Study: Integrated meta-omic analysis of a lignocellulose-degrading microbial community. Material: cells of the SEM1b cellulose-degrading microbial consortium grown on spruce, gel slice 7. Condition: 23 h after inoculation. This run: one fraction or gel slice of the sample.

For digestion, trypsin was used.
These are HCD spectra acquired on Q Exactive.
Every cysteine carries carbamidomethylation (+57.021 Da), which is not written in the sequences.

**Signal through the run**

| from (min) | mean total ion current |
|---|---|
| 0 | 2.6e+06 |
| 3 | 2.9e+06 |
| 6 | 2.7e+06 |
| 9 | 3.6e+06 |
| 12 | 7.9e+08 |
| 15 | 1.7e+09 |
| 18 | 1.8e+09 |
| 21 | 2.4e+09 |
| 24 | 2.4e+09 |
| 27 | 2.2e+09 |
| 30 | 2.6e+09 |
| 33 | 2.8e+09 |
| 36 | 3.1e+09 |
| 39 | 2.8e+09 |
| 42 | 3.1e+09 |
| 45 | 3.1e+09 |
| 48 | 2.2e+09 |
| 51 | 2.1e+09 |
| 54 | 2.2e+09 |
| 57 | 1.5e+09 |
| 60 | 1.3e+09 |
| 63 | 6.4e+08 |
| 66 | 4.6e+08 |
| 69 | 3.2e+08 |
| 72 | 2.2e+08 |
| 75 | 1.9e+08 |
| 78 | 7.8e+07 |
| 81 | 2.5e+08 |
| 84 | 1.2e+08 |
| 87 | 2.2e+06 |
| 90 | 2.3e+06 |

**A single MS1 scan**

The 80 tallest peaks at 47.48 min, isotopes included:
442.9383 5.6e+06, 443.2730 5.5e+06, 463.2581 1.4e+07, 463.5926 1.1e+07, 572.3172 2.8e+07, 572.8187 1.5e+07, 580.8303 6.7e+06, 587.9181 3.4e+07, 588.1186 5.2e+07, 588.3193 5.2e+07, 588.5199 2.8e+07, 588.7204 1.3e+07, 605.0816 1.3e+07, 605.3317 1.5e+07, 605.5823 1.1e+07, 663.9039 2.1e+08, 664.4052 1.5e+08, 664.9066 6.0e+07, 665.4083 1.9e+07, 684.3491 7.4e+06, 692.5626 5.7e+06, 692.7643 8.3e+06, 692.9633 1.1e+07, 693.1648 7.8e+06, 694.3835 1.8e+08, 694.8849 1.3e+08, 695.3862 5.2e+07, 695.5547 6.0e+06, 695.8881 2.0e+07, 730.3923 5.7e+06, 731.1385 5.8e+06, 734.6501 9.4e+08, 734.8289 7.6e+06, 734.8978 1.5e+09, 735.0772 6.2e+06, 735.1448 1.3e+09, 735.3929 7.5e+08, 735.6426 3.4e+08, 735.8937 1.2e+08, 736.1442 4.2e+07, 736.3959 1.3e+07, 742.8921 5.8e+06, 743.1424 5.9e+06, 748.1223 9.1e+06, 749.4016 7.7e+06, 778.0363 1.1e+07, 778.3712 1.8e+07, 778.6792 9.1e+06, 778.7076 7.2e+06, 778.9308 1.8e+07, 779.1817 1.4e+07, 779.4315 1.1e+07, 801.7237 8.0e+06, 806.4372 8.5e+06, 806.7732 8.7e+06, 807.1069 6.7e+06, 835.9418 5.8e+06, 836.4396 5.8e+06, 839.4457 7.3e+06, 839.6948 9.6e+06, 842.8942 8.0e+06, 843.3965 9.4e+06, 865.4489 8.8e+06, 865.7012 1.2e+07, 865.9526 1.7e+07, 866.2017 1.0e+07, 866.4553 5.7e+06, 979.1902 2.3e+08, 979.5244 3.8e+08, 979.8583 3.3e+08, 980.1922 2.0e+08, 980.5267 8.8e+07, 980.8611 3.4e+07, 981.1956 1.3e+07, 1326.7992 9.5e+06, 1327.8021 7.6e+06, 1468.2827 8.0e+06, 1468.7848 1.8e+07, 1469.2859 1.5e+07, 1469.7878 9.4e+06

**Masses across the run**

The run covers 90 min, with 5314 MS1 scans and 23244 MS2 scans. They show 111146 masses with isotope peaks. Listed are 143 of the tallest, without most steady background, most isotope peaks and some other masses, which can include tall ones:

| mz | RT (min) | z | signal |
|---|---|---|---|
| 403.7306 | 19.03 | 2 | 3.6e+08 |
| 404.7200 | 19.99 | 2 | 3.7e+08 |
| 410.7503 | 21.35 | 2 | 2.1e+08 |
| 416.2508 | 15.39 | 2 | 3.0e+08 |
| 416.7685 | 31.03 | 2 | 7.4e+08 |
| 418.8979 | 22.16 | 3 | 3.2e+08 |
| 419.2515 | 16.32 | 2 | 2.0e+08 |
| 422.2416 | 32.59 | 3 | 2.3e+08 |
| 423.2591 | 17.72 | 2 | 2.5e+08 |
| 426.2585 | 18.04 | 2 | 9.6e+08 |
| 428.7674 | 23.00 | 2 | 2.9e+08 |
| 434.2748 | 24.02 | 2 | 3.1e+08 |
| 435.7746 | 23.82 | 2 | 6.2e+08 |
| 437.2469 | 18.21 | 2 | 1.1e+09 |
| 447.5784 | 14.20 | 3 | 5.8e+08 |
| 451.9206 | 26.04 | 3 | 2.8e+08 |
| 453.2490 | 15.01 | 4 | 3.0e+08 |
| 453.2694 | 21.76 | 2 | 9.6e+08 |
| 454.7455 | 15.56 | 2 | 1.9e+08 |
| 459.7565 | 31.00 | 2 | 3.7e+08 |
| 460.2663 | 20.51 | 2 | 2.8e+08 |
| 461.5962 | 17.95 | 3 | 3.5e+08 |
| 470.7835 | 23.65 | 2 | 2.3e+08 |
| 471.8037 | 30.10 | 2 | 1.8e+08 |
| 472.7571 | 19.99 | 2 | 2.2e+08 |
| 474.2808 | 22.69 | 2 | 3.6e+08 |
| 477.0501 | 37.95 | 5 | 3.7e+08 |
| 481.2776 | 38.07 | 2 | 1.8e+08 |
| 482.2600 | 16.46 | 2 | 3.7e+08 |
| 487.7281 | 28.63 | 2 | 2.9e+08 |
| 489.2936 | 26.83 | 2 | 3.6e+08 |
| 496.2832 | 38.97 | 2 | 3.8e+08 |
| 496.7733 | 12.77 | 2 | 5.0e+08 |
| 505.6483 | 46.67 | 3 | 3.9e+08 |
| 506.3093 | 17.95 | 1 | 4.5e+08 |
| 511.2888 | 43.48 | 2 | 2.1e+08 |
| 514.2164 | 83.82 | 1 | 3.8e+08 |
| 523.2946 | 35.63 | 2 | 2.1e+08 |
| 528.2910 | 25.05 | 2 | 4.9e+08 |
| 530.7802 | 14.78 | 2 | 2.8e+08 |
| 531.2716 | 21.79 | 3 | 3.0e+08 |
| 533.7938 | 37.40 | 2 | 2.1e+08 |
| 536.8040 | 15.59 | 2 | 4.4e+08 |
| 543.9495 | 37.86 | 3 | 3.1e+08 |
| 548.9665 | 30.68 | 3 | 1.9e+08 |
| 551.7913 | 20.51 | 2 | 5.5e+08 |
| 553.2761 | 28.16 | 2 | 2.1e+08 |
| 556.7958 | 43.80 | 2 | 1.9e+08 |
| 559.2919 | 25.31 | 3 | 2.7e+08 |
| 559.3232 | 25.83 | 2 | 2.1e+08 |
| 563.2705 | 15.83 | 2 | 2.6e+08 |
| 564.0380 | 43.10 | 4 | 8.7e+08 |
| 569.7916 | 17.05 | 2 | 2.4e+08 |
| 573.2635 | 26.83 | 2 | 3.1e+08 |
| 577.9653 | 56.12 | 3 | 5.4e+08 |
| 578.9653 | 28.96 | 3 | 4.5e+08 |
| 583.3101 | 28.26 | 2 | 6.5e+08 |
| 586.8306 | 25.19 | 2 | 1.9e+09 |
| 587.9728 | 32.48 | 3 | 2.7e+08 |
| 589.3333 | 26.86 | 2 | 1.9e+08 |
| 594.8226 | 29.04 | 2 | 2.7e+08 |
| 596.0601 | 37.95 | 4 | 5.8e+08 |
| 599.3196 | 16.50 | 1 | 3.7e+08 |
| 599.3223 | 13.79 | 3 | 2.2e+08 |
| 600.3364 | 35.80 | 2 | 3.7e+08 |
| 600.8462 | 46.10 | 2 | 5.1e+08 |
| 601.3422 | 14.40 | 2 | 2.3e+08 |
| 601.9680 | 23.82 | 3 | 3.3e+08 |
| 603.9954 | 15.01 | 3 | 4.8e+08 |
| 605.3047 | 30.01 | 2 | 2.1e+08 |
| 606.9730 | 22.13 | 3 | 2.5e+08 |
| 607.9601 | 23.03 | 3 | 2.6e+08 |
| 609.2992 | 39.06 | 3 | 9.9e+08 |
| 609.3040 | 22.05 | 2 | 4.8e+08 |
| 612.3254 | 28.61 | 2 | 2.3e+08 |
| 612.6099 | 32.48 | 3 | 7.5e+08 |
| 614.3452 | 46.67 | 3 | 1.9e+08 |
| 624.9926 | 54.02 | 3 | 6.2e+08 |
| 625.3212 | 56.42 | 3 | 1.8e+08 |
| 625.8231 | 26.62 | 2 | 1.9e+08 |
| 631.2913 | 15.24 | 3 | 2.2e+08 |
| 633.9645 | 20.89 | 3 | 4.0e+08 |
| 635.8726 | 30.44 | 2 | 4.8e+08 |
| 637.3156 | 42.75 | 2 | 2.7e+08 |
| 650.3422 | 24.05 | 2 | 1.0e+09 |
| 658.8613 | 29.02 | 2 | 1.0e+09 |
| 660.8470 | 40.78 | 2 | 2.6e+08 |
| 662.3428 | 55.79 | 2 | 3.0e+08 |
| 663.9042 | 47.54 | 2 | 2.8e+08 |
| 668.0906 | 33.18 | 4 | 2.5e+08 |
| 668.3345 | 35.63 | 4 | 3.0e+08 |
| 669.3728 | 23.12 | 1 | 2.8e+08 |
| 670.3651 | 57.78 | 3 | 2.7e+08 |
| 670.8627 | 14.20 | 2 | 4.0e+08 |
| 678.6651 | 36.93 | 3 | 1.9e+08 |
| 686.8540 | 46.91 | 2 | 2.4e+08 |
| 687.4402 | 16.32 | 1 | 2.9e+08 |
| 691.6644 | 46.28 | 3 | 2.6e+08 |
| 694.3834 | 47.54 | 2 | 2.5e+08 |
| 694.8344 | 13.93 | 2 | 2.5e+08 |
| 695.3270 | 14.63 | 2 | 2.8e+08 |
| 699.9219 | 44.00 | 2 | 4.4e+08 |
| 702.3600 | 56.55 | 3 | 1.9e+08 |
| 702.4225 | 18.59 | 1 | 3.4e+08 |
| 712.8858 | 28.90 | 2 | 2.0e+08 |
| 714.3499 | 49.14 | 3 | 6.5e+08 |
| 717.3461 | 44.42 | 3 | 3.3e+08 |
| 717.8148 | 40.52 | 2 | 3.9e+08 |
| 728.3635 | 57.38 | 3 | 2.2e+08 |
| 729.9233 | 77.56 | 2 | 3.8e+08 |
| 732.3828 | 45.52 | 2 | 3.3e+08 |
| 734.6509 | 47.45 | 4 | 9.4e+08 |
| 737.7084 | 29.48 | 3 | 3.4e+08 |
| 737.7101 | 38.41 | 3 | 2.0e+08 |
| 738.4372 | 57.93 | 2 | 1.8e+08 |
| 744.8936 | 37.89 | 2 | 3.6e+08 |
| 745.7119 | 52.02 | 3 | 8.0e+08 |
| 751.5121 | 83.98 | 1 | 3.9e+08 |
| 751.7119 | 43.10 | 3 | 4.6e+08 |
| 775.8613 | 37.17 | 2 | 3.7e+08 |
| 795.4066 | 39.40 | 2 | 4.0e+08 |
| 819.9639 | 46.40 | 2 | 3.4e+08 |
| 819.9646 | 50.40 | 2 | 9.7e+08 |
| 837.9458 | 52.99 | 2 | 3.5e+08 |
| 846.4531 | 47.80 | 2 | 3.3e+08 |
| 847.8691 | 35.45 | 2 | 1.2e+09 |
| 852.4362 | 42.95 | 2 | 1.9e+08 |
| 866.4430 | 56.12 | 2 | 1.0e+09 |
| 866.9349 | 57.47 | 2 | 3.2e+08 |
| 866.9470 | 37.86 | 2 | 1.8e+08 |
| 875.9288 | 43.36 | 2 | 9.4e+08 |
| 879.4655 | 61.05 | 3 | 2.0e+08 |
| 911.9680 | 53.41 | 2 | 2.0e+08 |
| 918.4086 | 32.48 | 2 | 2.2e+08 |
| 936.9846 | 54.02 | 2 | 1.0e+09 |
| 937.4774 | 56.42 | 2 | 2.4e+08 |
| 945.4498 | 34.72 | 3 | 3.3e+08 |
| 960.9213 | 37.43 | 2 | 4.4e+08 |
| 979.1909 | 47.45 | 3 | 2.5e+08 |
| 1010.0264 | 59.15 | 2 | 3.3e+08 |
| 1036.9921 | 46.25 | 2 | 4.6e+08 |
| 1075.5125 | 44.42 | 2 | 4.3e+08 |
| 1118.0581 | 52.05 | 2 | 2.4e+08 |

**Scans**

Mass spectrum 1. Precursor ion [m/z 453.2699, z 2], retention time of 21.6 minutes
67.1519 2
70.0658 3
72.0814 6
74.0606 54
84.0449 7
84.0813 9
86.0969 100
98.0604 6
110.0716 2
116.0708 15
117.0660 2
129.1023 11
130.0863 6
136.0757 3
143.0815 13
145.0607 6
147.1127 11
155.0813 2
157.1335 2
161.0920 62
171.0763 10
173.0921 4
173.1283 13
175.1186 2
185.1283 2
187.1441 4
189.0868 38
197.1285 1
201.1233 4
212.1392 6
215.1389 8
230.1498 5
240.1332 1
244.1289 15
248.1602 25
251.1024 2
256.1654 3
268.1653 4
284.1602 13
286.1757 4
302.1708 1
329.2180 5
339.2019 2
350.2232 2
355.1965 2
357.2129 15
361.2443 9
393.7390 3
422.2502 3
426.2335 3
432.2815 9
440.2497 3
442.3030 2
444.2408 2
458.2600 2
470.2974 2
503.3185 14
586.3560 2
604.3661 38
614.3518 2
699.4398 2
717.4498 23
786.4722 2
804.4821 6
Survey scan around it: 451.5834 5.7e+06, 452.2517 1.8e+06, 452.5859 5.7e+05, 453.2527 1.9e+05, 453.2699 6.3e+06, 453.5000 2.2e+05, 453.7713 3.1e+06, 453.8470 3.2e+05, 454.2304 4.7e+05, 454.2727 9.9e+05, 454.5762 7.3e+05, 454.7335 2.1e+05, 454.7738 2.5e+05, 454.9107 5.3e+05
Sequence: TSLTAAITK [near certain, 99%]
Annotation: y1 = 147.1127, y2 = 248.1602, y3 = 361.2443, y4 = 432.2815, y5 = 503.3185, y6 = 604.3661, y7 = 717.4498, y8 = 804.4821, b2 = 189.0868, b3 = 302.1708, y1-H2O = 129.1023, y1-NH3 = 130.0863, y2-H2O = 230.1498, y6-H2O = 586.3560, y7-H2O = 699.4398, y7-H2O++ = 350.2232, y8-H2O = 786.4722, y8-H2O++ = 393.7390, b2-H2O = 171.0763, b3-H2O = 284.1602, a1 = 74.0606, a2 = 161.0920, internal AA = 143.0815, internal TA-H2O = 155.0813, internal AI-CO = 157.1335, internal TA = 173.0921, internal SL-CO = 173.1283, internal AI = 185.1283, internal LT-CO = 187.1441, internal LT-H2O = 197.1285, internal SL = 201.1233, internal LT = 215.1389, internal TAA = 244.1289, internal AAI = 256.1654, internal LTA-H2O = 268.1653, internal LTA = 286.1757, internal LTAA = 357.2129, imm. K-NH3 = 84.0813, imm. L/I = 86.0969

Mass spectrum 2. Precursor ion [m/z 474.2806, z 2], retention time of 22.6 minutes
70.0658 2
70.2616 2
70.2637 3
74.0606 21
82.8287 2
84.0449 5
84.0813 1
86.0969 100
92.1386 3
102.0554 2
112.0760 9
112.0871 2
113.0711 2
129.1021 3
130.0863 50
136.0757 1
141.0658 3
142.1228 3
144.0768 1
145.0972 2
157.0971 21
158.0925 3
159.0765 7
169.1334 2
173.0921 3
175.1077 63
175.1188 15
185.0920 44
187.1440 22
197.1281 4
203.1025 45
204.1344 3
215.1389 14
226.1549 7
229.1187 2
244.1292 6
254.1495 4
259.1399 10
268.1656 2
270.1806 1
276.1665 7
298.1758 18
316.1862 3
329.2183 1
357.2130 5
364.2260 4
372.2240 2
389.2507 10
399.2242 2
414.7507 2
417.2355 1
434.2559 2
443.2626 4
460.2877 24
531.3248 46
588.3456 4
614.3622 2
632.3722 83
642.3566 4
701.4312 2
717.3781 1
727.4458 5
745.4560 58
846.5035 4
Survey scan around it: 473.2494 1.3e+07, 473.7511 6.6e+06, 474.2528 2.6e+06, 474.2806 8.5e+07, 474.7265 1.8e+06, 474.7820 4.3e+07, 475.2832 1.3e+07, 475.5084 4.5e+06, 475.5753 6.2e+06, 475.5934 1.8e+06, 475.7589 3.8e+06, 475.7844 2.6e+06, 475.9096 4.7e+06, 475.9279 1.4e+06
Sequence: TTLTAAITR [near certain, 99%]
Annotation: y1 = 175.1188, y2 = 276.1665, y3 = 389.2507, y4 = 460.2877, y5 = 531.3248, y6 = 632.3722, y7 = 745.4560, y8 = 846.5035, b2 = 203.1025, b3 = 316.1862, b4 = 417.2355, y1-NH3 = 158.0925, y2-NH3 = 259.1399, y3-NH3 = 372.2240, y4-NH3 = 443.2626, y6-H2O = 614.3622, y7-H2O = 727.4458, y7-H2O++ = 364.2260, y8-H2O++ = 414.7507, b2-H2O = 185.0920, b3-H2O = 298.1758, b4-H2O = 399.2242, a1 = 74.0606, a2 = 175.1077, internal TA-CO = 145.0972, internal TA = 173.0921, internal TL-CO = 187.1440, internal TL-H2O = 197.1281, internal TL = 215.1389, internal TAA = 244.1292, internal LTAA = 357.2130, imm. L/I = 86.0969, imm. R-NH3 = 112.0871

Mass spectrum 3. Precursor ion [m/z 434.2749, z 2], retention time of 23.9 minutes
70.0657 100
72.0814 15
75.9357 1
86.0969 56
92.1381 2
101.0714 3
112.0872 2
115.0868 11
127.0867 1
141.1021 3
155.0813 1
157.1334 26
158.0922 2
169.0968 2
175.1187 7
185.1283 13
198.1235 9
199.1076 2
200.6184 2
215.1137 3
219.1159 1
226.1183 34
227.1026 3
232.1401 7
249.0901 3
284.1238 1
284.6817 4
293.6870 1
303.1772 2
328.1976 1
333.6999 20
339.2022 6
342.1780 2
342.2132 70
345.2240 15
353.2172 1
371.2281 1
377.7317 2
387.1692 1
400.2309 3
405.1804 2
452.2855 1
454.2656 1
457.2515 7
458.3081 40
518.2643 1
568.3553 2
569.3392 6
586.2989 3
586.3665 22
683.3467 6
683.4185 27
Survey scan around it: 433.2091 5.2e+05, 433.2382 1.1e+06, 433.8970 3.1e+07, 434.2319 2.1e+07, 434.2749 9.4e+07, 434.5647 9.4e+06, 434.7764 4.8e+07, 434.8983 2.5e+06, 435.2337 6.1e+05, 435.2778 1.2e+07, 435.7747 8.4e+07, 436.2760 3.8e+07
Sequence: LAPQIIGR [near certain, 99%]
Annotation: y1 = 175.1187, y2 = 232.1401, y3 = 345.2240, y4 = 458.3081, y5 = 586.3665, y5++ = 293.6870, y6 = 683.4185, y6++ = 342.2132, y7++ = 377.7317, b2 = 185.1283, y1-NH3 = 158.0922, y2-NH3 = 215.1137, y3-NH3 = 328.1976, y5-NH3 = 569.3392, y6-NH3++ = 333.6999, a2 = 157.1334, internal AP-CO = 141.1021, internal AP = 169.0968, internal PQ-CO = 198.1235, internal PQ = 226.1183, internal PQI = 339.2022, internal PQII = 452.2855, imm. P = 70.0657, imm. L/I = 86.0969, imm. Q = 101.0714, imm. R-NH3 = 112.0872

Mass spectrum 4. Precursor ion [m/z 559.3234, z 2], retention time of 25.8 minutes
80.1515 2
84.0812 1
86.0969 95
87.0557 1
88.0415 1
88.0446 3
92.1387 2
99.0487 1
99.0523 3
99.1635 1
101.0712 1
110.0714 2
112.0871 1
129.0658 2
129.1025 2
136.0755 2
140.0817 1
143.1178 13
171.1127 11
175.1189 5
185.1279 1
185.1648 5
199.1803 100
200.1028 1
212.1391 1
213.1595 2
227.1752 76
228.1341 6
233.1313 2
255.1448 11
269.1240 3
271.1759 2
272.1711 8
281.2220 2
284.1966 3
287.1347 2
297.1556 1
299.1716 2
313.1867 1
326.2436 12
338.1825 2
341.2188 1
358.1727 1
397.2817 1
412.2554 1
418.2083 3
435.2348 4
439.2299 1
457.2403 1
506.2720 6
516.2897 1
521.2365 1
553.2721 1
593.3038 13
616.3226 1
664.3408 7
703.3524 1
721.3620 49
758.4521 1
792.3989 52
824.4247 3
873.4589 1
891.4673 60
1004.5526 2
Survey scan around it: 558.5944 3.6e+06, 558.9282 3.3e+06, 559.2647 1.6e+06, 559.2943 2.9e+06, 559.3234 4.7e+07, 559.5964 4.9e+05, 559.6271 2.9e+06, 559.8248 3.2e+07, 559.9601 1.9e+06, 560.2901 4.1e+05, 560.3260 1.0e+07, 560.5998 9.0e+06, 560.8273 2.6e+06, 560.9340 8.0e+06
Sequence: LIVAGASAYPR [near certain, 99%]
Annotation: y1 = 175.1189, y2 = 272.1711, y3 = 435.2348, y4 = 506.2720, y5 = 593.3038, y5++ = 297.1556, y6 = 664.3408, y7 = 721.3620, y8 = 792.3989, y9 = 891.4673, y10 = 1004.5526, b2 = 227.1752, b3 = 326.2436, b4 = 397.2817, y2-NH3 = 255.1448, y3-NH3 = 418.2083, y7-H2O = 703.3524, y9-H2O = 873.4589, a2 = 199.1803, internal AG-CO = 101.0712, internal AG = 129.0658, internal VA-CO = 143.1178, internal VA = 171.1127, internal IV-CO = 185.1648, internal AGA = 200.1028, internal IV = 213.1595, internal VAG = 228.1341, internal IVA = 284.1966, internal AGAS = 287.1347, internal VAGA = 299.1716, internal IVAG = 341.2188, imm. L/I = 86.0969, imm. R-NH3 = 112.0871, imm. Y = 136.0755

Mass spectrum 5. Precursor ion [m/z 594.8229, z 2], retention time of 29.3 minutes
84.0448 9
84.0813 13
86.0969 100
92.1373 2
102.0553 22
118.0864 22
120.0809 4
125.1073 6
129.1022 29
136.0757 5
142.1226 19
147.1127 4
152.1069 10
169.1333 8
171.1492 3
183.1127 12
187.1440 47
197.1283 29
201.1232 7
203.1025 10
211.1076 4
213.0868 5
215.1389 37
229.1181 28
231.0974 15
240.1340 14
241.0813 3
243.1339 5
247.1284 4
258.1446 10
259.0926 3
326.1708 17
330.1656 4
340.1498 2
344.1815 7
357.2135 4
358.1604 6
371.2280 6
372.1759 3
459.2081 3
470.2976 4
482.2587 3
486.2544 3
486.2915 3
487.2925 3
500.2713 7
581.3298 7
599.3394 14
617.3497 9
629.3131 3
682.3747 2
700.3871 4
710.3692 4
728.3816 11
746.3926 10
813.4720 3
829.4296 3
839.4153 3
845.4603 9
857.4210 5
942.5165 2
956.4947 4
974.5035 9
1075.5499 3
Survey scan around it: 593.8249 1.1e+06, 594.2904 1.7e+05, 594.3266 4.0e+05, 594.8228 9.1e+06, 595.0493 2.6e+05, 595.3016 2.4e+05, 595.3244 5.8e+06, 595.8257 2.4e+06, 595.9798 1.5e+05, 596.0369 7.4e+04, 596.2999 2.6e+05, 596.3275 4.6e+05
Sequence: LTEVEKIEEV [near certain, 99%]
Annotation: y1 = 118.0864, y2 = 247.1284, y5 = 617.3497, y6 = 746.3926, y7 = 845.4603, y8 = 974.5035, y9 = 1075.5499, b2 = 215.1389, b3 = 344.1815, b6 = 700.3871, b7 = 813.4720, b8 = 942.5165, y2-H2O = 229.1181, y3-H2O = 358.1604, y5-H2O = 599.3394, y6-H2O = 728.3816, y8-H2O = 956.4947, b2-H2O = 197.1283, b3-H2O = 326.1708, b6-H2O = 682.3747, a2 = 187.1440, internal TE-CO = 203.1025, internal TE-H2O = 213.0868, internal TE = 231.0974, internal EK-H2O = 240.1340, internal EE-H2O = 241.0813, internal IE = 243.1339, internal EK = 258.1446, internal EE = 259.0926, internal TEV = 330.1656, internal VEK = 357.2135, internal EKI = 371.2280, internal IEE = 372.1759, internal TEVE = 459.2081, internal VEKI = 470.2976, internal EVEK = 486.2544, internal EKIE = 500.2713, imm. E-H2O = 84.0448, imm. K-NH3 = 84.0813, imm. L/I = 86.0969, imm. E = 102.0553

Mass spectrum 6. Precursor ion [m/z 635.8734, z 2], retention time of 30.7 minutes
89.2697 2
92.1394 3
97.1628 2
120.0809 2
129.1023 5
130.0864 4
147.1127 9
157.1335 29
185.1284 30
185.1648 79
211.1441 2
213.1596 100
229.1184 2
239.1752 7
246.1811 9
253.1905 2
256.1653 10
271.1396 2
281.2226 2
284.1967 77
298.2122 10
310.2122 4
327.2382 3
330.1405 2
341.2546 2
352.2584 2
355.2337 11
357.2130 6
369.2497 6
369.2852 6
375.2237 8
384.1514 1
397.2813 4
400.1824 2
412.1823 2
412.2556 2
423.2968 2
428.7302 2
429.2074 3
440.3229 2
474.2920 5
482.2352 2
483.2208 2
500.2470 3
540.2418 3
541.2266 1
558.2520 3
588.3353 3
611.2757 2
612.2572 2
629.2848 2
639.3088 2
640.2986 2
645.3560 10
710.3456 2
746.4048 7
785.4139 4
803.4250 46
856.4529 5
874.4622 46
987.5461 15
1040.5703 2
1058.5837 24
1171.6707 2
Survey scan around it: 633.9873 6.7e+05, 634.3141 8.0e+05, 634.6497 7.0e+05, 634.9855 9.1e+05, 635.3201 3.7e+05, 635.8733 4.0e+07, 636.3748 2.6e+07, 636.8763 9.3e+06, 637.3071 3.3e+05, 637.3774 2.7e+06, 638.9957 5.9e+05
Sequence: VLALAGTGNVEVK [near certain, 99%]
Annotation: y1 = 147.1127, y2 = 246.1811, y3 = 375.2237, y4 = 474.2920, y5 = 588.3353, y6 = 645.3560, y7 = 746.4048, y8 = 803.4250, y9 = 874.4622, y10 = 987.5461, y11 = 1058.5837, y12 = 1171.6707, b2 = 213.1596, b3 = 284.1967, b4 = 397.2813, y1-H2O = 129.1023, y1-NH3 = 130.0864, y3-H2O = 357.2130, y8-H2O = 785.4139, y9-H2O = 856.4529, y9-H2O++ = 428.7302, y11-H2O = 1040.5703, a2 = 185.1648, a4 = 369.2852, internal LA-CO = 157.1335, internal LA = 185.1284, internal VE = 229.1184, internal ALA = 256.1653, internal GNV = 271.1396, internal LAL = 298.2122, internal GTGN = 330.1405, internal LALA = 369.2497, internal GNVE = 400.1824

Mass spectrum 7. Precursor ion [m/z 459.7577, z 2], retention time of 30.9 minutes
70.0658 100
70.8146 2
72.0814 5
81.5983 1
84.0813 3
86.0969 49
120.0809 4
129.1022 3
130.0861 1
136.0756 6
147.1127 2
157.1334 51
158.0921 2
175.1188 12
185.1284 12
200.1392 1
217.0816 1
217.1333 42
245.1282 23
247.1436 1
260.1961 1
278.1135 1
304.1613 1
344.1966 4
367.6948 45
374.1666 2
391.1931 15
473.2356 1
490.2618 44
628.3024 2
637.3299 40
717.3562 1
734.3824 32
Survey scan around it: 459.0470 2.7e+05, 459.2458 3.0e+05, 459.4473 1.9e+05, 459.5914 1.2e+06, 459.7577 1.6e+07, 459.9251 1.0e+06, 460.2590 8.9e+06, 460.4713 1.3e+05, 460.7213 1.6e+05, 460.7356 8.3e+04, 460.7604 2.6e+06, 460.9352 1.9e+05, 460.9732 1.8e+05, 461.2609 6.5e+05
Sequence: ALPFVSER [near certain, 99%]
Annotation: y1 = 175.1188, y2 = 304.1613, y3 = 391.1931, y4 = 490.2618, y5 = 637.3299, y6 = 734.3824, y6++ = 367.6948, b2 = 185.1284, y1-NH3 = 158.0921, y3-NH3 = 374.1666, y4-NH3 = 473.2356, y6-NH3 = 717.3562, a2 = 157.1334, internal SE = 217.0816, internal PF-CO = 217.1333, internal PF = 245.1282, internal FV = 247.1436, internal PFV = 344.1966, imm. P = 70.0658, imm. V = 72.0814, imm. L/I = 86.0969, imm. F = 120.0809

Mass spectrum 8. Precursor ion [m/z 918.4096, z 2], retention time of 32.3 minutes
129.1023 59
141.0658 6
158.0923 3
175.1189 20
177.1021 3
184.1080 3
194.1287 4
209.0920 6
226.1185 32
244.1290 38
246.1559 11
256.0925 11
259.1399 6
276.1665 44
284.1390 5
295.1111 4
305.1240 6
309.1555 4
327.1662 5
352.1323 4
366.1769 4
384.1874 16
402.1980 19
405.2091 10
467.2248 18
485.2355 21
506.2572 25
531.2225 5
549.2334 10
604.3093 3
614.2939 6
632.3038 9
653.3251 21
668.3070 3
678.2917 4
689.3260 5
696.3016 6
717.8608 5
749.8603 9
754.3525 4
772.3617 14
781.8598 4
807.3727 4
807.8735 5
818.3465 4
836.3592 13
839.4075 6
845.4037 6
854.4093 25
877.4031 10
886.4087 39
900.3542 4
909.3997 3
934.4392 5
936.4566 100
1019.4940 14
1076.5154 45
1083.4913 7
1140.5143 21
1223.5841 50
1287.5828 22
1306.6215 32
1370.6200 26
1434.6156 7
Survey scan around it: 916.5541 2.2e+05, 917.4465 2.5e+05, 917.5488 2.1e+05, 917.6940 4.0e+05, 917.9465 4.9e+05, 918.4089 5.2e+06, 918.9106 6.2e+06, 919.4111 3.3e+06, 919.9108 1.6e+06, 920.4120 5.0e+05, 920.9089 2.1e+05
Sequence: GTDKM[Oxidation]FGM[Oxidation]PWFTETR [near certain, 99%]
Annotation: y1 = 175.1189, y2 = 276.1665, y3 = 405.2091, y4 = 506.2572, y5 = 653.3251, y6 = 839.4075, y7 = 936.4566, y8 = 1083.4913, y9 = 1140.5143, y10 = 1287.5828, y11 = 1434.6156, y12++ = 781.8598, b4 = 402.1980, b5 = 549.2334, b6 = 696.3016, b8 = 900.3542, y1-NH3 = 158.0923, y2-NH3 = 259.1399, y8-CH4SO = 1019.4940, y9-CH4SO = 1076.5154, y10-CH4SO = 1223.5841, y11-CH4SO = 1370.6200, y12-CH4SO++ = 749.8603, b2-H2O = 141.0658, b3-H2O = 256.0925, b4-H2O = 384.1874, b5-CH4SO = 485.2355, b5-H2O = 531.2225, b6-CH4SO = 632.3038, b6-H2O = 678.2917, b7-CH4SO = 689.3260, b8-CH4SO = 836.3592, a6 = 668.3070, p-CH4SO++ = 886.4087, p-H2O++ = 909.3997, internal DK = 244.1290, internal PW = 284.1390, internal M[Oxidation]F = 295.1111, internal M[Oxidation]FG = 352.1323

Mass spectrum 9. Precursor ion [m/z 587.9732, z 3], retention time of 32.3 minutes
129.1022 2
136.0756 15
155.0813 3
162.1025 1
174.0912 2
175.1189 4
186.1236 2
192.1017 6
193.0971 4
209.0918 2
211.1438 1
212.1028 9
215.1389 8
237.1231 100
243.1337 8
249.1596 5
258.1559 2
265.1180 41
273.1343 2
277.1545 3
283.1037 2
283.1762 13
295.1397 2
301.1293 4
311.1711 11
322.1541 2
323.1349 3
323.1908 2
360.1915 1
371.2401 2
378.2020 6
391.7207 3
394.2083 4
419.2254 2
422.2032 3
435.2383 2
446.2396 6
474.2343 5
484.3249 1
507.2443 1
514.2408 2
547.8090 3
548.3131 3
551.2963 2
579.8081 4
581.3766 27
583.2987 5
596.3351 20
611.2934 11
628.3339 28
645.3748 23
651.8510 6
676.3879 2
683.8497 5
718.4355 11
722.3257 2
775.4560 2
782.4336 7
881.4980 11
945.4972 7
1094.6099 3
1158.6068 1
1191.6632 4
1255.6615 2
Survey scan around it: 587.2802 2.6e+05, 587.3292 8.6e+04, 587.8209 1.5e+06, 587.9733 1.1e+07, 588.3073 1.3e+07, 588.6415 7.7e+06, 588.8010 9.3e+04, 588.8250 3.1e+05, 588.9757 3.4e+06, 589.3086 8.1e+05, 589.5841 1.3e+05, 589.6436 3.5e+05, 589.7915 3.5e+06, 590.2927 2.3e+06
Sequence: TYLEPGGVYHPLIM[Oxidation]R [near certain, 99%]
Annotation: y1 = 175.1189, y2 = 322.1541, y3 = 435.2383, y5 = 645.3748, y5++ = 323.1908, y6 = 782.4336, y6++ = 391.7207, y7 = 945.4972, y9++ = 551.2963, y10 = 1158.6068, y10++ = 579.8081, y11 = 1255.6615, y11++ = 628.3339, b2 = 265.1180, b3 = 378.2020, b4 = 507.2443, y2-CH4SO = 258.1559, y3-CH4SO = 371.2401, y4-CH4SO = 484.3249, y5-CH4SO = 581.3766, y6-CH4SO = 718.4355, y7-CH4SO = 881.4980, y10-CH4SO = 1094.6099, y10-CH4SO++ = 547.8090, y11-CH4SO = 1191.6632, y11-CH4SO++ = 596.3351, y12-H2O++ = 683.8497, b3-H2O = 360.1915, a2 = 237.1231, internal PG = 155.0813, internal PL = 211.1438, internal PGG = 212.1028, internal LE-CO = 215.1389, internal LE = 243.1337, internal YL-CO = 249.1596, internal YH-CO = 273.1343, internal YL = 277.1545, internal YH = 301.1293, internal PGGV = 311.1711, internal PGGVY = 474.2343, internal PGGVYH = 611.2934, imm. Y = 136.0756, y10-CH4SO++ M+1 = 548.3131

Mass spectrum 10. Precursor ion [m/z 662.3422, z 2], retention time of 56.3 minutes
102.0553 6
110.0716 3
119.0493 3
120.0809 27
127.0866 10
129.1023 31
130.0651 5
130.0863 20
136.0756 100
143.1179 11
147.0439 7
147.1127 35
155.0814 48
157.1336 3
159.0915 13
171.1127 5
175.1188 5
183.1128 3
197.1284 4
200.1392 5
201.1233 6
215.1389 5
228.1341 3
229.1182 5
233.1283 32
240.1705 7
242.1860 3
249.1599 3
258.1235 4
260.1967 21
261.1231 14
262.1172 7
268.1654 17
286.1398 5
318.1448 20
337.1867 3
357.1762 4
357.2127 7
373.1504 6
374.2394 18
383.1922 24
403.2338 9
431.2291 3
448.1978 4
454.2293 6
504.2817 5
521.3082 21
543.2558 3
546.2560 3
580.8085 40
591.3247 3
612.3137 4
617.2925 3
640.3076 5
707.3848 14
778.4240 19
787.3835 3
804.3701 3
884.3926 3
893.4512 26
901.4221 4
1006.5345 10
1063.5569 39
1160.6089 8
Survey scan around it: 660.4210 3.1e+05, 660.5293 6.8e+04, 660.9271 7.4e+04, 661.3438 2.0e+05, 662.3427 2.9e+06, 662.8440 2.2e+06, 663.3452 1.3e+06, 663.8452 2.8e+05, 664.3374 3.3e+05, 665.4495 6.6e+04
Sequence: YPGLDAWFNLK [near certain, 99%]
Annotation: y1 = 147.1127, y2 = 260.1967, y3 = 374.2394, y4 = 521.3082, y5 = 707.3848, y6 = 778.4240, y7 = 893.4512, y8 = 1006.5345, y9 = 1063.5569, y10 = 1160.6089, y10++ = 580.8085, b2 = 261.1231, b3 = 318.1448, b4 = 431.2291, b5 = 546.2560, b6 = 617.2925, y1-H2O = 129.1023, y1-NH3 = 130.0863, y2-H2O = 242.1860, y3-NH3 = 357.2127, y4-NH3 = 504.2817, a2 = 233.1283, a4 = 403.2338, internal PG-CO = 127.0866, internal GL-CO = 143.1179, internal PG = 155.0814, internal GL = 171.1127, internal NL-CO = 200.1392, internal LD-CO = 201.1233, internal NL = 228.1341, internal LD = 229.1182, internal AW = 258.1235, internal FN = 262.1172, internal PGL = 268.1654, internal GLD = 286.1398, internal GLDA = 357.1762, internal DAW = 373.1504, internal PGLD = 383.1922, internal WFN = 448.1978, internal PGLDA = 454.2293, internal PGLDAW = 640.3076, imm. F = 120.0809, imm. Y = 136.0756, imm. W = 159.0915

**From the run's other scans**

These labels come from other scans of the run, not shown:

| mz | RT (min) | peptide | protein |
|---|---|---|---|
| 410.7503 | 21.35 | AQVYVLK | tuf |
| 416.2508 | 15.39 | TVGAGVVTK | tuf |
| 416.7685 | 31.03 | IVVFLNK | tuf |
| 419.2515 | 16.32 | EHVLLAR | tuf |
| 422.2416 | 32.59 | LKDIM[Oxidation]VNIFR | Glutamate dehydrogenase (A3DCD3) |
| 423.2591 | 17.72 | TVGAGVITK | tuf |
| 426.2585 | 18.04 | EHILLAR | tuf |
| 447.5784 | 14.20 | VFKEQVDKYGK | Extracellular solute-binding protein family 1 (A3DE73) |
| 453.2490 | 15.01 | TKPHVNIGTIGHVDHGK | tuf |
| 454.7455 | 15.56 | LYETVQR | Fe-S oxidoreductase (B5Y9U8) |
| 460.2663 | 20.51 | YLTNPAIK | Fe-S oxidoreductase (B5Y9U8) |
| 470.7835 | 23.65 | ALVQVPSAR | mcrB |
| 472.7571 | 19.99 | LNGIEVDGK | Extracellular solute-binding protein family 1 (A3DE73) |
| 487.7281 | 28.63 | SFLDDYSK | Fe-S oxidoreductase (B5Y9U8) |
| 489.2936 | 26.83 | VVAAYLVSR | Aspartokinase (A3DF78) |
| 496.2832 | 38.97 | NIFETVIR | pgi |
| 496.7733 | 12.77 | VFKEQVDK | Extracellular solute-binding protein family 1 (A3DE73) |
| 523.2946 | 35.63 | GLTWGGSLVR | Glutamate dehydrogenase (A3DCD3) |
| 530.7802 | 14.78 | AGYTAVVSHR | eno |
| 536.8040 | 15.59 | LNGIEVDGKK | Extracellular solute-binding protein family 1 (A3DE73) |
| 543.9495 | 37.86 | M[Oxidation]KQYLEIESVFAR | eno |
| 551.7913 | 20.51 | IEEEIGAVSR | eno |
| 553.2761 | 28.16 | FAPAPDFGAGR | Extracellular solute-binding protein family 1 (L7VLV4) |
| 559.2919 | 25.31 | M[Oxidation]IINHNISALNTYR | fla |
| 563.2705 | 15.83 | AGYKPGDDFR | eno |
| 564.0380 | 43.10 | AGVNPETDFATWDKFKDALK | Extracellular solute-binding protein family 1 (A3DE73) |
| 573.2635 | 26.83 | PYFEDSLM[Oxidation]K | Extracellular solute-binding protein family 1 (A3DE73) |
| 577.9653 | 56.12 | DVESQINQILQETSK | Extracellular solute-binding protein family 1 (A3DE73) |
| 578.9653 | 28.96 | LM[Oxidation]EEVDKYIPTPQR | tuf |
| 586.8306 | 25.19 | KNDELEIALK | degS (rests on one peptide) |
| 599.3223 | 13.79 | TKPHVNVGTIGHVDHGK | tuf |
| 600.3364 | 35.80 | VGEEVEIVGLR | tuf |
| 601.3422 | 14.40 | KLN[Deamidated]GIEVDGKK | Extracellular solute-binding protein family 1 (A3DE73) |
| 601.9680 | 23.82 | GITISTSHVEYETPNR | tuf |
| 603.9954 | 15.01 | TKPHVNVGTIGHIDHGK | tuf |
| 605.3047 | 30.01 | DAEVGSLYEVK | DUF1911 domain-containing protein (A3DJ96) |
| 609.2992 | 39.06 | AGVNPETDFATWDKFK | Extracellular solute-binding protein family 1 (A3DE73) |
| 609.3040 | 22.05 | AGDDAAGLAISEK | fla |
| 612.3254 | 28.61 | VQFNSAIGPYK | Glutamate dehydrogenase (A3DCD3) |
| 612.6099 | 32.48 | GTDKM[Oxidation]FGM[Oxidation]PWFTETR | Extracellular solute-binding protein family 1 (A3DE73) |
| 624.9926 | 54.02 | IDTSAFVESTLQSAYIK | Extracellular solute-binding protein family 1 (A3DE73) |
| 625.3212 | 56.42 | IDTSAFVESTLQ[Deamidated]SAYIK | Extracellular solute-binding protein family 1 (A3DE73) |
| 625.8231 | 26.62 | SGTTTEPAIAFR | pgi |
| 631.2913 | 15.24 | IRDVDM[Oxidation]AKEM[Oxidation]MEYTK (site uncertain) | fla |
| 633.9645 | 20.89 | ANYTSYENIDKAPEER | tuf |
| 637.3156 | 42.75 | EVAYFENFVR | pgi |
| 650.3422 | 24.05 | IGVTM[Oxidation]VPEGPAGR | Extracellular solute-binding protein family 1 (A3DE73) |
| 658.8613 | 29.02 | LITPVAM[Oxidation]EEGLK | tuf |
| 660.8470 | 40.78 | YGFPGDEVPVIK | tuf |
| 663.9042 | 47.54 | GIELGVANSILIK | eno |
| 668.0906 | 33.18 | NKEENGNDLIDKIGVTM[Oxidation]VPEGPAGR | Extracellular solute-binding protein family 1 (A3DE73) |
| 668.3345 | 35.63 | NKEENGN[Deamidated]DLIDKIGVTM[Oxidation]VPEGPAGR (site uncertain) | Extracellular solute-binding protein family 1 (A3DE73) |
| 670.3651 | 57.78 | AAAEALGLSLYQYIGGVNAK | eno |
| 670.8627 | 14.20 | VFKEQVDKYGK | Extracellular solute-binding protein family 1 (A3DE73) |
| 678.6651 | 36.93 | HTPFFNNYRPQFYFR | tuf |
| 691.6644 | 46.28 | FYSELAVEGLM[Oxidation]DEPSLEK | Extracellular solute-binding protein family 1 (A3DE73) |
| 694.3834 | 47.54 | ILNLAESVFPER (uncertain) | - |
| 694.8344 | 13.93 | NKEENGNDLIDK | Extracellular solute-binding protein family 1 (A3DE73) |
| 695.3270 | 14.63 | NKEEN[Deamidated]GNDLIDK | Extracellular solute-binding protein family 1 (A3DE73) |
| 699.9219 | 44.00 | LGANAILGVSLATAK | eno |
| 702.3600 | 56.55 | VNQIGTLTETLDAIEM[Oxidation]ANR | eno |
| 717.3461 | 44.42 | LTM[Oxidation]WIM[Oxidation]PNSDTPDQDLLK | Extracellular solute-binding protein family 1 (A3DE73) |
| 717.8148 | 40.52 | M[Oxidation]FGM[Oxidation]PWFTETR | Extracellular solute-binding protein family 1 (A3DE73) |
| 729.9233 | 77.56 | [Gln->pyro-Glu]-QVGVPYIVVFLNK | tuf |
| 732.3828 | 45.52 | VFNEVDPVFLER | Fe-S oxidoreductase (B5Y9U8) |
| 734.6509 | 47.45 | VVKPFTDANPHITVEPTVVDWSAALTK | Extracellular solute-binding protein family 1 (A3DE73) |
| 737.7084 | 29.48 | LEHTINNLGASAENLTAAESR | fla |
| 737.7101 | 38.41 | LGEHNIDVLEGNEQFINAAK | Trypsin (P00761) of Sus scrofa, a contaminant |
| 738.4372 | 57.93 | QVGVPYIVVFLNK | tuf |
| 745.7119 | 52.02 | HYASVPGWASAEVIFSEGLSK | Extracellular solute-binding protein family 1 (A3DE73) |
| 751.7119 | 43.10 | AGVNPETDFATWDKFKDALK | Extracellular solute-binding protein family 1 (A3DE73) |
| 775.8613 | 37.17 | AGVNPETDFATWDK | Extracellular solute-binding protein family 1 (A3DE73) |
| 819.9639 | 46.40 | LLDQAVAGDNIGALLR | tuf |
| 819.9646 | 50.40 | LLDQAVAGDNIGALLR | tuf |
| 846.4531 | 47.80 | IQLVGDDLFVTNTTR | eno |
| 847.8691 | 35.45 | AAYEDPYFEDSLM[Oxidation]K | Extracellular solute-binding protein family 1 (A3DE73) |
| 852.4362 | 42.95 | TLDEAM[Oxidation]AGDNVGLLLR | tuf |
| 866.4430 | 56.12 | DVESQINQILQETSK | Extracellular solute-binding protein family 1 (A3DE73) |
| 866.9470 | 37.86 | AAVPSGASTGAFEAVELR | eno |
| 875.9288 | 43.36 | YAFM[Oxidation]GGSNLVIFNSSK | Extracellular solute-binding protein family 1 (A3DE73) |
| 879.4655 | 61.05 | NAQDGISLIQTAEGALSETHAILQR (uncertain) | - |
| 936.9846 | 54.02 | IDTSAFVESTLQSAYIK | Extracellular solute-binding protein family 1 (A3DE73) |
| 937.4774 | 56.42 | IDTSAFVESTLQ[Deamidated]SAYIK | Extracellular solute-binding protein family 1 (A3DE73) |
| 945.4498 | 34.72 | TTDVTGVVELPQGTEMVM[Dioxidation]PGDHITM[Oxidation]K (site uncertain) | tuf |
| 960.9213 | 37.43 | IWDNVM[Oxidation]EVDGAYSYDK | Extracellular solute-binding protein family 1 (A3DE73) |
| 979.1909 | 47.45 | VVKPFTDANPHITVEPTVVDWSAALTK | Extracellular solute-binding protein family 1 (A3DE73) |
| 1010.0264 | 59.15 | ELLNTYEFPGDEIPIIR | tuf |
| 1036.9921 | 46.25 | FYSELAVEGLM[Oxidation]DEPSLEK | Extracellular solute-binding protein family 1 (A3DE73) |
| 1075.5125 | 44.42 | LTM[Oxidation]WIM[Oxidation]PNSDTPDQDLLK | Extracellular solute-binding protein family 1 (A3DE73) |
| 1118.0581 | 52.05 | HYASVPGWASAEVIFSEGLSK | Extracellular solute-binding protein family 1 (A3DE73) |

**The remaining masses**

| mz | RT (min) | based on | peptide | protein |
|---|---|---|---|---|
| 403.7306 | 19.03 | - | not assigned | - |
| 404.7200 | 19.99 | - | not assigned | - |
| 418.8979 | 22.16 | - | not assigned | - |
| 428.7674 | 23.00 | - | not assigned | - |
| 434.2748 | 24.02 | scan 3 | LAPQIIGR | Citrate synthase (A3DJU4) |
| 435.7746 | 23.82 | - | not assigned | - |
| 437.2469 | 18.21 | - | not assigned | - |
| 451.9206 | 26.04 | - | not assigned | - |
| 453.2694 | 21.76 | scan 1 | TSLTAAITK | tuf |
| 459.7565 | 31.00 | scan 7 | ALPFVSER | pgi |
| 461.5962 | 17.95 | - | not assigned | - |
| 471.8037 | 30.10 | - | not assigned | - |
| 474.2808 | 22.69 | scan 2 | TTLTAAITR | tufA |
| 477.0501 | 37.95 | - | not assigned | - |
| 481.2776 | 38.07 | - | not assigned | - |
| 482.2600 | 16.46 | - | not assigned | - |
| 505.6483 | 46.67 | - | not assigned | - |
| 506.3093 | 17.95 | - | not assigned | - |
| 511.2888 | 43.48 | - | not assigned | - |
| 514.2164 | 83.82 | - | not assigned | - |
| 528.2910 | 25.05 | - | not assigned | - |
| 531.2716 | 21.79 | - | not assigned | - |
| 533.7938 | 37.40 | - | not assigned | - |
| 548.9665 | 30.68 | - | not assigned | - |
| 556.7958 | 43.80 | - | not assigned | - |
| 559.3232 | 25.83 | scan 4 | LIVAGASAYPR | glyA |
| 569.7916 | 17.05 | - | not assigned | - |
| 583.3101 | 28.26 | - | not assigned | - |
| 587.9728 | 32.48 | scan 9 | TYLEPGGVYHPLIM[Oxidation]R | Fe-S oxidoreductase (B5Y9U8) |
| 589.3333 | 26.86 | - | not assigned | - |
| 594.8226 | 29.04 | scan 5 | LTEVEKIEEV | DUF1911 domain-containing protein (A3DEP9) |
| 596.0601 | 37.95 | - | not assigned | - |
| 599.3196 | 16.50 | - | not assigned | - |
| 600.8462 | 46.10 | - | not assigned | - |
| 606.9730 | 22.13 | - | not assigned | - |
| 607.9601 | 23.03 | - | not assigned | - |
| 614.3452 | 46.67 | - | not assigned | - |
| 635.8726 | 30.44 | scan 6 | VLALAGTGNVEVK | tuf |
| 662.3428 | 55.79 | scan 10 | YPGLDAWFNLK | eno |
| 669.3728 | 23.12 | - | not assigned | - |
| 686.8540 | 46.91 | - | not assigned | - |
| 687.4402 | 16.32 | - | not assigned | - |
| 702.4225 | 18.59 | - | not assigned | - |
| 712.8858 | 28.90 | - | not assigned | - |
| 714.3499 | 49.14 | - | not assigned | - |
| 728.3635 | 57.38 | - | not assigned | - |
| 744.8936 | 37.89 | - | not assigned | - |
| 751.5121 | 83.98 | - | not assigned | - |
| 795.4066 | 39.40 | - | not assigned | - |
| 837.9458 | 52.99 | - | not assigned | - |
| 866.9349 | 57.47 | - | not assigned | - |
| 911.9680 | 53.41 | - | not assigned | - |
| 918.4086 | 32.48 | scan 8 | GTDKM[Oxidation]FGM[Oxidation]PWFTETR | Extracellular solute-binding protein family 1 (A3DE73) |

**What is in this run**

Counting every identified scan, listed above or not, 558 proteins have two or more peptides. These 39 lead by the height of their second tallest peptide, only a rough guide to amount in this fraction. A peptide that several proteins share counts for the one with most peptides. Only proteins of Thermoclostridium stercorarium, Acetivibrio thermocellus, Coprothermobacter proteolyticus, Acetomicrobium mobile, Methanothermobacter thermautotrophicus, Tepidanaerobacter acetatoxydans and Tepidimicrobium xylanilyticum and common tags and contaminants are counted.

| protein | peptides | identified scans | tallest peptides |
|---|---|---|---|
| Extracellular solute-binding protein family 1 (Cthe_1020, A3DE73, Acetivibrio thermocellus) | 120 | 1042 | 1.2e+09 1.0e+09 1.0e+09 |
| Elongation factor Tu (tuf, A3DJ00, Acetivibrio thermocellus) | 64 | 363 | 1.0e+09 9.7e+08 9.6e+08 |
| Elongation factor Tu (tuf, L7VVM9, Thermoclostridium stercorarium) | 15 | 66 | 6.1e+08 4.8e+08 2.2e+08 |
| Enolase (eno, A3DBQ5, Acetivibrio thermocellus) | 48 | 224 | 5.5e+08 4.4e+08 3.3e+08 |
| Elongation factor Tu (tuf, B5Y989, Coprothermobacter proteolyticus) | 41 | 123 | 4.8e+08 3.7e+08 2.6e+08 |
| Glucose-6-phosphate isomerase (pgi, A3DBX9, Acetivibrio thermocellus) | 41 | 113 | 3.8e+08 3.7e+08 2.7e+08 |
| Flagellin (fla, L7VMT1, Thermoclostridium stercorarium) | 13 | 50 | 4.8e+08 3.4e+08 2.7e+08 |
| Elongation factor Tu (tuf, A0A1H3D2Z4, Tepidimicrobium xylanilyticum) | 15 | 53 | 3.3e+08 3.0e+08 1.0e+08 |
| Fe-S oxidoreductase (COPRO5265_1239, B5Y9U8, Coprothermobacter proteolyticus) | 52 | 140 | 3.3e+08 2.9e+08 2.8e+08 |
| Glutamate dehydrogenase (Cthe_0374, A3DCD3, Acetivibrio thermocellus) | 38 | 110 | 2.8e+08 2.3e+08 2.3e+08 |
| Trypsin (P00761, Sus scrofa), a common contaminant | 6 | 81 | 2.2e+09 2.0e+08 1.4e+08 |
| Citrate synthase (Cthe_3027, A3DJU4, Acetivibrio thermocellus) | 35 | 137 | 3.1e+08 1.7e+08 1.5e+08 |
| Methyl-coenzyme M reductase I subunit beta (mcrB, O27236, Methanothermobacter thermautotrophicus) | 33 | 105 | 2.3e+08 1.7e+08 1.7e+08 |
| DUF1911 domain-containing protein (Cthe_1196, A3DEP9, Acetivibrio thermocellus) | 42 | 114 | 2.7e+08 1.6e+08 1.4e+08 |
| Elongation factor Tu (tufA, F4LRF2, Tepidanaerobacter acetatoxydans) | 7 | 18 | 3.6e+08 1.4e+08 9.3e+07 |
| Aspartokinase (Cthe_1375, A3DF78, Acetivibrio thermocellus) | 39 | 80 | 3.6e+08 1.3e+08 1.0e+08 |
| 4-aminobutyrate aminotransferase (COPRO5265_1072, B5Y9D6, Coprothermobacter proteolyticus) | 30 | 56 | 1.6e+08 1.1e+08 1.1e+08 |
| DUF1911 domain-containing protein (Cthe_2826, A3DJ96, Acetivibrio thermocellus) | 28 | 52 | 2.1e+08 1.1e+08 9.3e+07 |
| Xylose isomerase (xylA2, L7VN56, Thermoclostridium stercorarium) | 20 | 40 | 1.2e+08 1.1e+08 1.1e+08 |
| Extracellular solute-binding protein family 1 (Cst_c04690, L7VLV4, Thermoclostridium stercorarium) | 10 | 21 | 2.1e+08 1.1e+08 1.1e+08 |
| 3-oxoacyl-[acyl-carrier-protein] synthase 2 (Cthe_0932, A3DDY7, Acetivibrio thermocellus) | 41 | 138 | 1.6e+08 1.0e+08 9.9e+07 |
| Beta-glucosidase A (bglA, P26208, Acetivibrio thermocellus) | 27 | 47 | 1.1e+08 1.0e+08 9.3e+07 |
| Pyruvate flavodoxin/ferredoxin oxidoreductase domain protein (Cthe_2392, A3DI15, Acetivibrio thermocellus) | 20 | 37 | 1.1e+08 1.0e+08 5.2e+07 |
| Serine hydroxymethyltransferase (glyA, A3DEB1, Acetivibrio thermocellus) | 27 | 60 | 2.1e+08 9.9e+07 8.7e+07 |
| Tryptophan synthase beta chain (trpB, A3DER4, Acetivibrio thermocellus) | 25 | 68 | 9.6e+07 9.4e+07 9.3e+07 |
| Isocitrate dehydrogenase [NADP] (Cthe_0285, A3DC45, Acetivibrio thermocellus) | 30 | 53 | 9.5e+07 9.3e+07 5.6e+07 |
| Enolase (eno, B5Y9E0, Coprothermobacter proteolyticus) | 18 | 54 | 1.1e+08 9.0e+07 7.1e+07 |
| S-adenosylmethionine synthase (metK, A3DHM4, Acetivibrio thermocellus) | 26 | 45 | 1.1e+08 9.0e+07 8.0e+07 |
| Tyrosine--tRNA ligase (tyrS, A3DDC9, Acetivibrio thermocellus) | 34 | 67 | 8.6e+07 8.6e+07 8.6e+07 |
| Pyrophosphate--fructose 6-phosphate 1-phosphotransferase (pfp, A3DCA6, Acetivibrio thermocellus) | 28 | 47 | 9.9e+07 8.4e+07 6.4e+07 |
| Enolase (eno, F4LQU7, Tepidanaerobacter acetatoxydans) | 11 | 21 | 1.2e+08 8.4e+07 5.3e+07 |
| CobW/HypB/UreG nucleotide-binding domain-containing protein (COPRO5265_1089, B5Y9F3, Coprothermobacter proteolyticus) | 35 | 89 | 9.3e+07 8.3e+07 7.9e+07 |
| Phenylacetate-coenzyme A ligase (Cthe_0615, A3DD21, Acetivibrio thermocellus) | 39 | 61 | 8.5e+07 8.2e+07 6.1e+07 |
| Corrinoid/iron-sulfur protein large subunit (acsC, F4LVQ0, Tepidanaerobacter acetatoxydans) | 17 | 23 | 8.6e+07 8.1e+07 7.0e+07 |
| Chorismate synthase (aroC, A3DDD8, Acetivibrio thermocellus) | 34 | 70 | 1.0e+08 7.8e+07 7.0e+07 |
| Pyruvate carboxyltransferase (Cthe_3157, A3DK73, Acetivibrio thermocellus) | 37 | 72 | 1.2e+08 7.6e+07 5.8e+07 |
| O-acetylhomoserine/O-acetylserine sulfhydrylase (Cthe_1842, A3DGI4, Acetivibrio thermocellus) | 30 | 69 | 1.1e+08 7.5e+07 4.8e+07 |
| Conserved carboxylase region (Cthe_0701, A3DDA7, Acetivibrio thermocellus) | 39 | 75 | 8.3e+07 7.4e+07 7.3e+07 |
| V-type ATP synthase beta chain (atpB, A3DHP1, Acetivibrio thermocellus) | 33 | 65 | 9.8e+07 7.2e+07 6.6e+07 |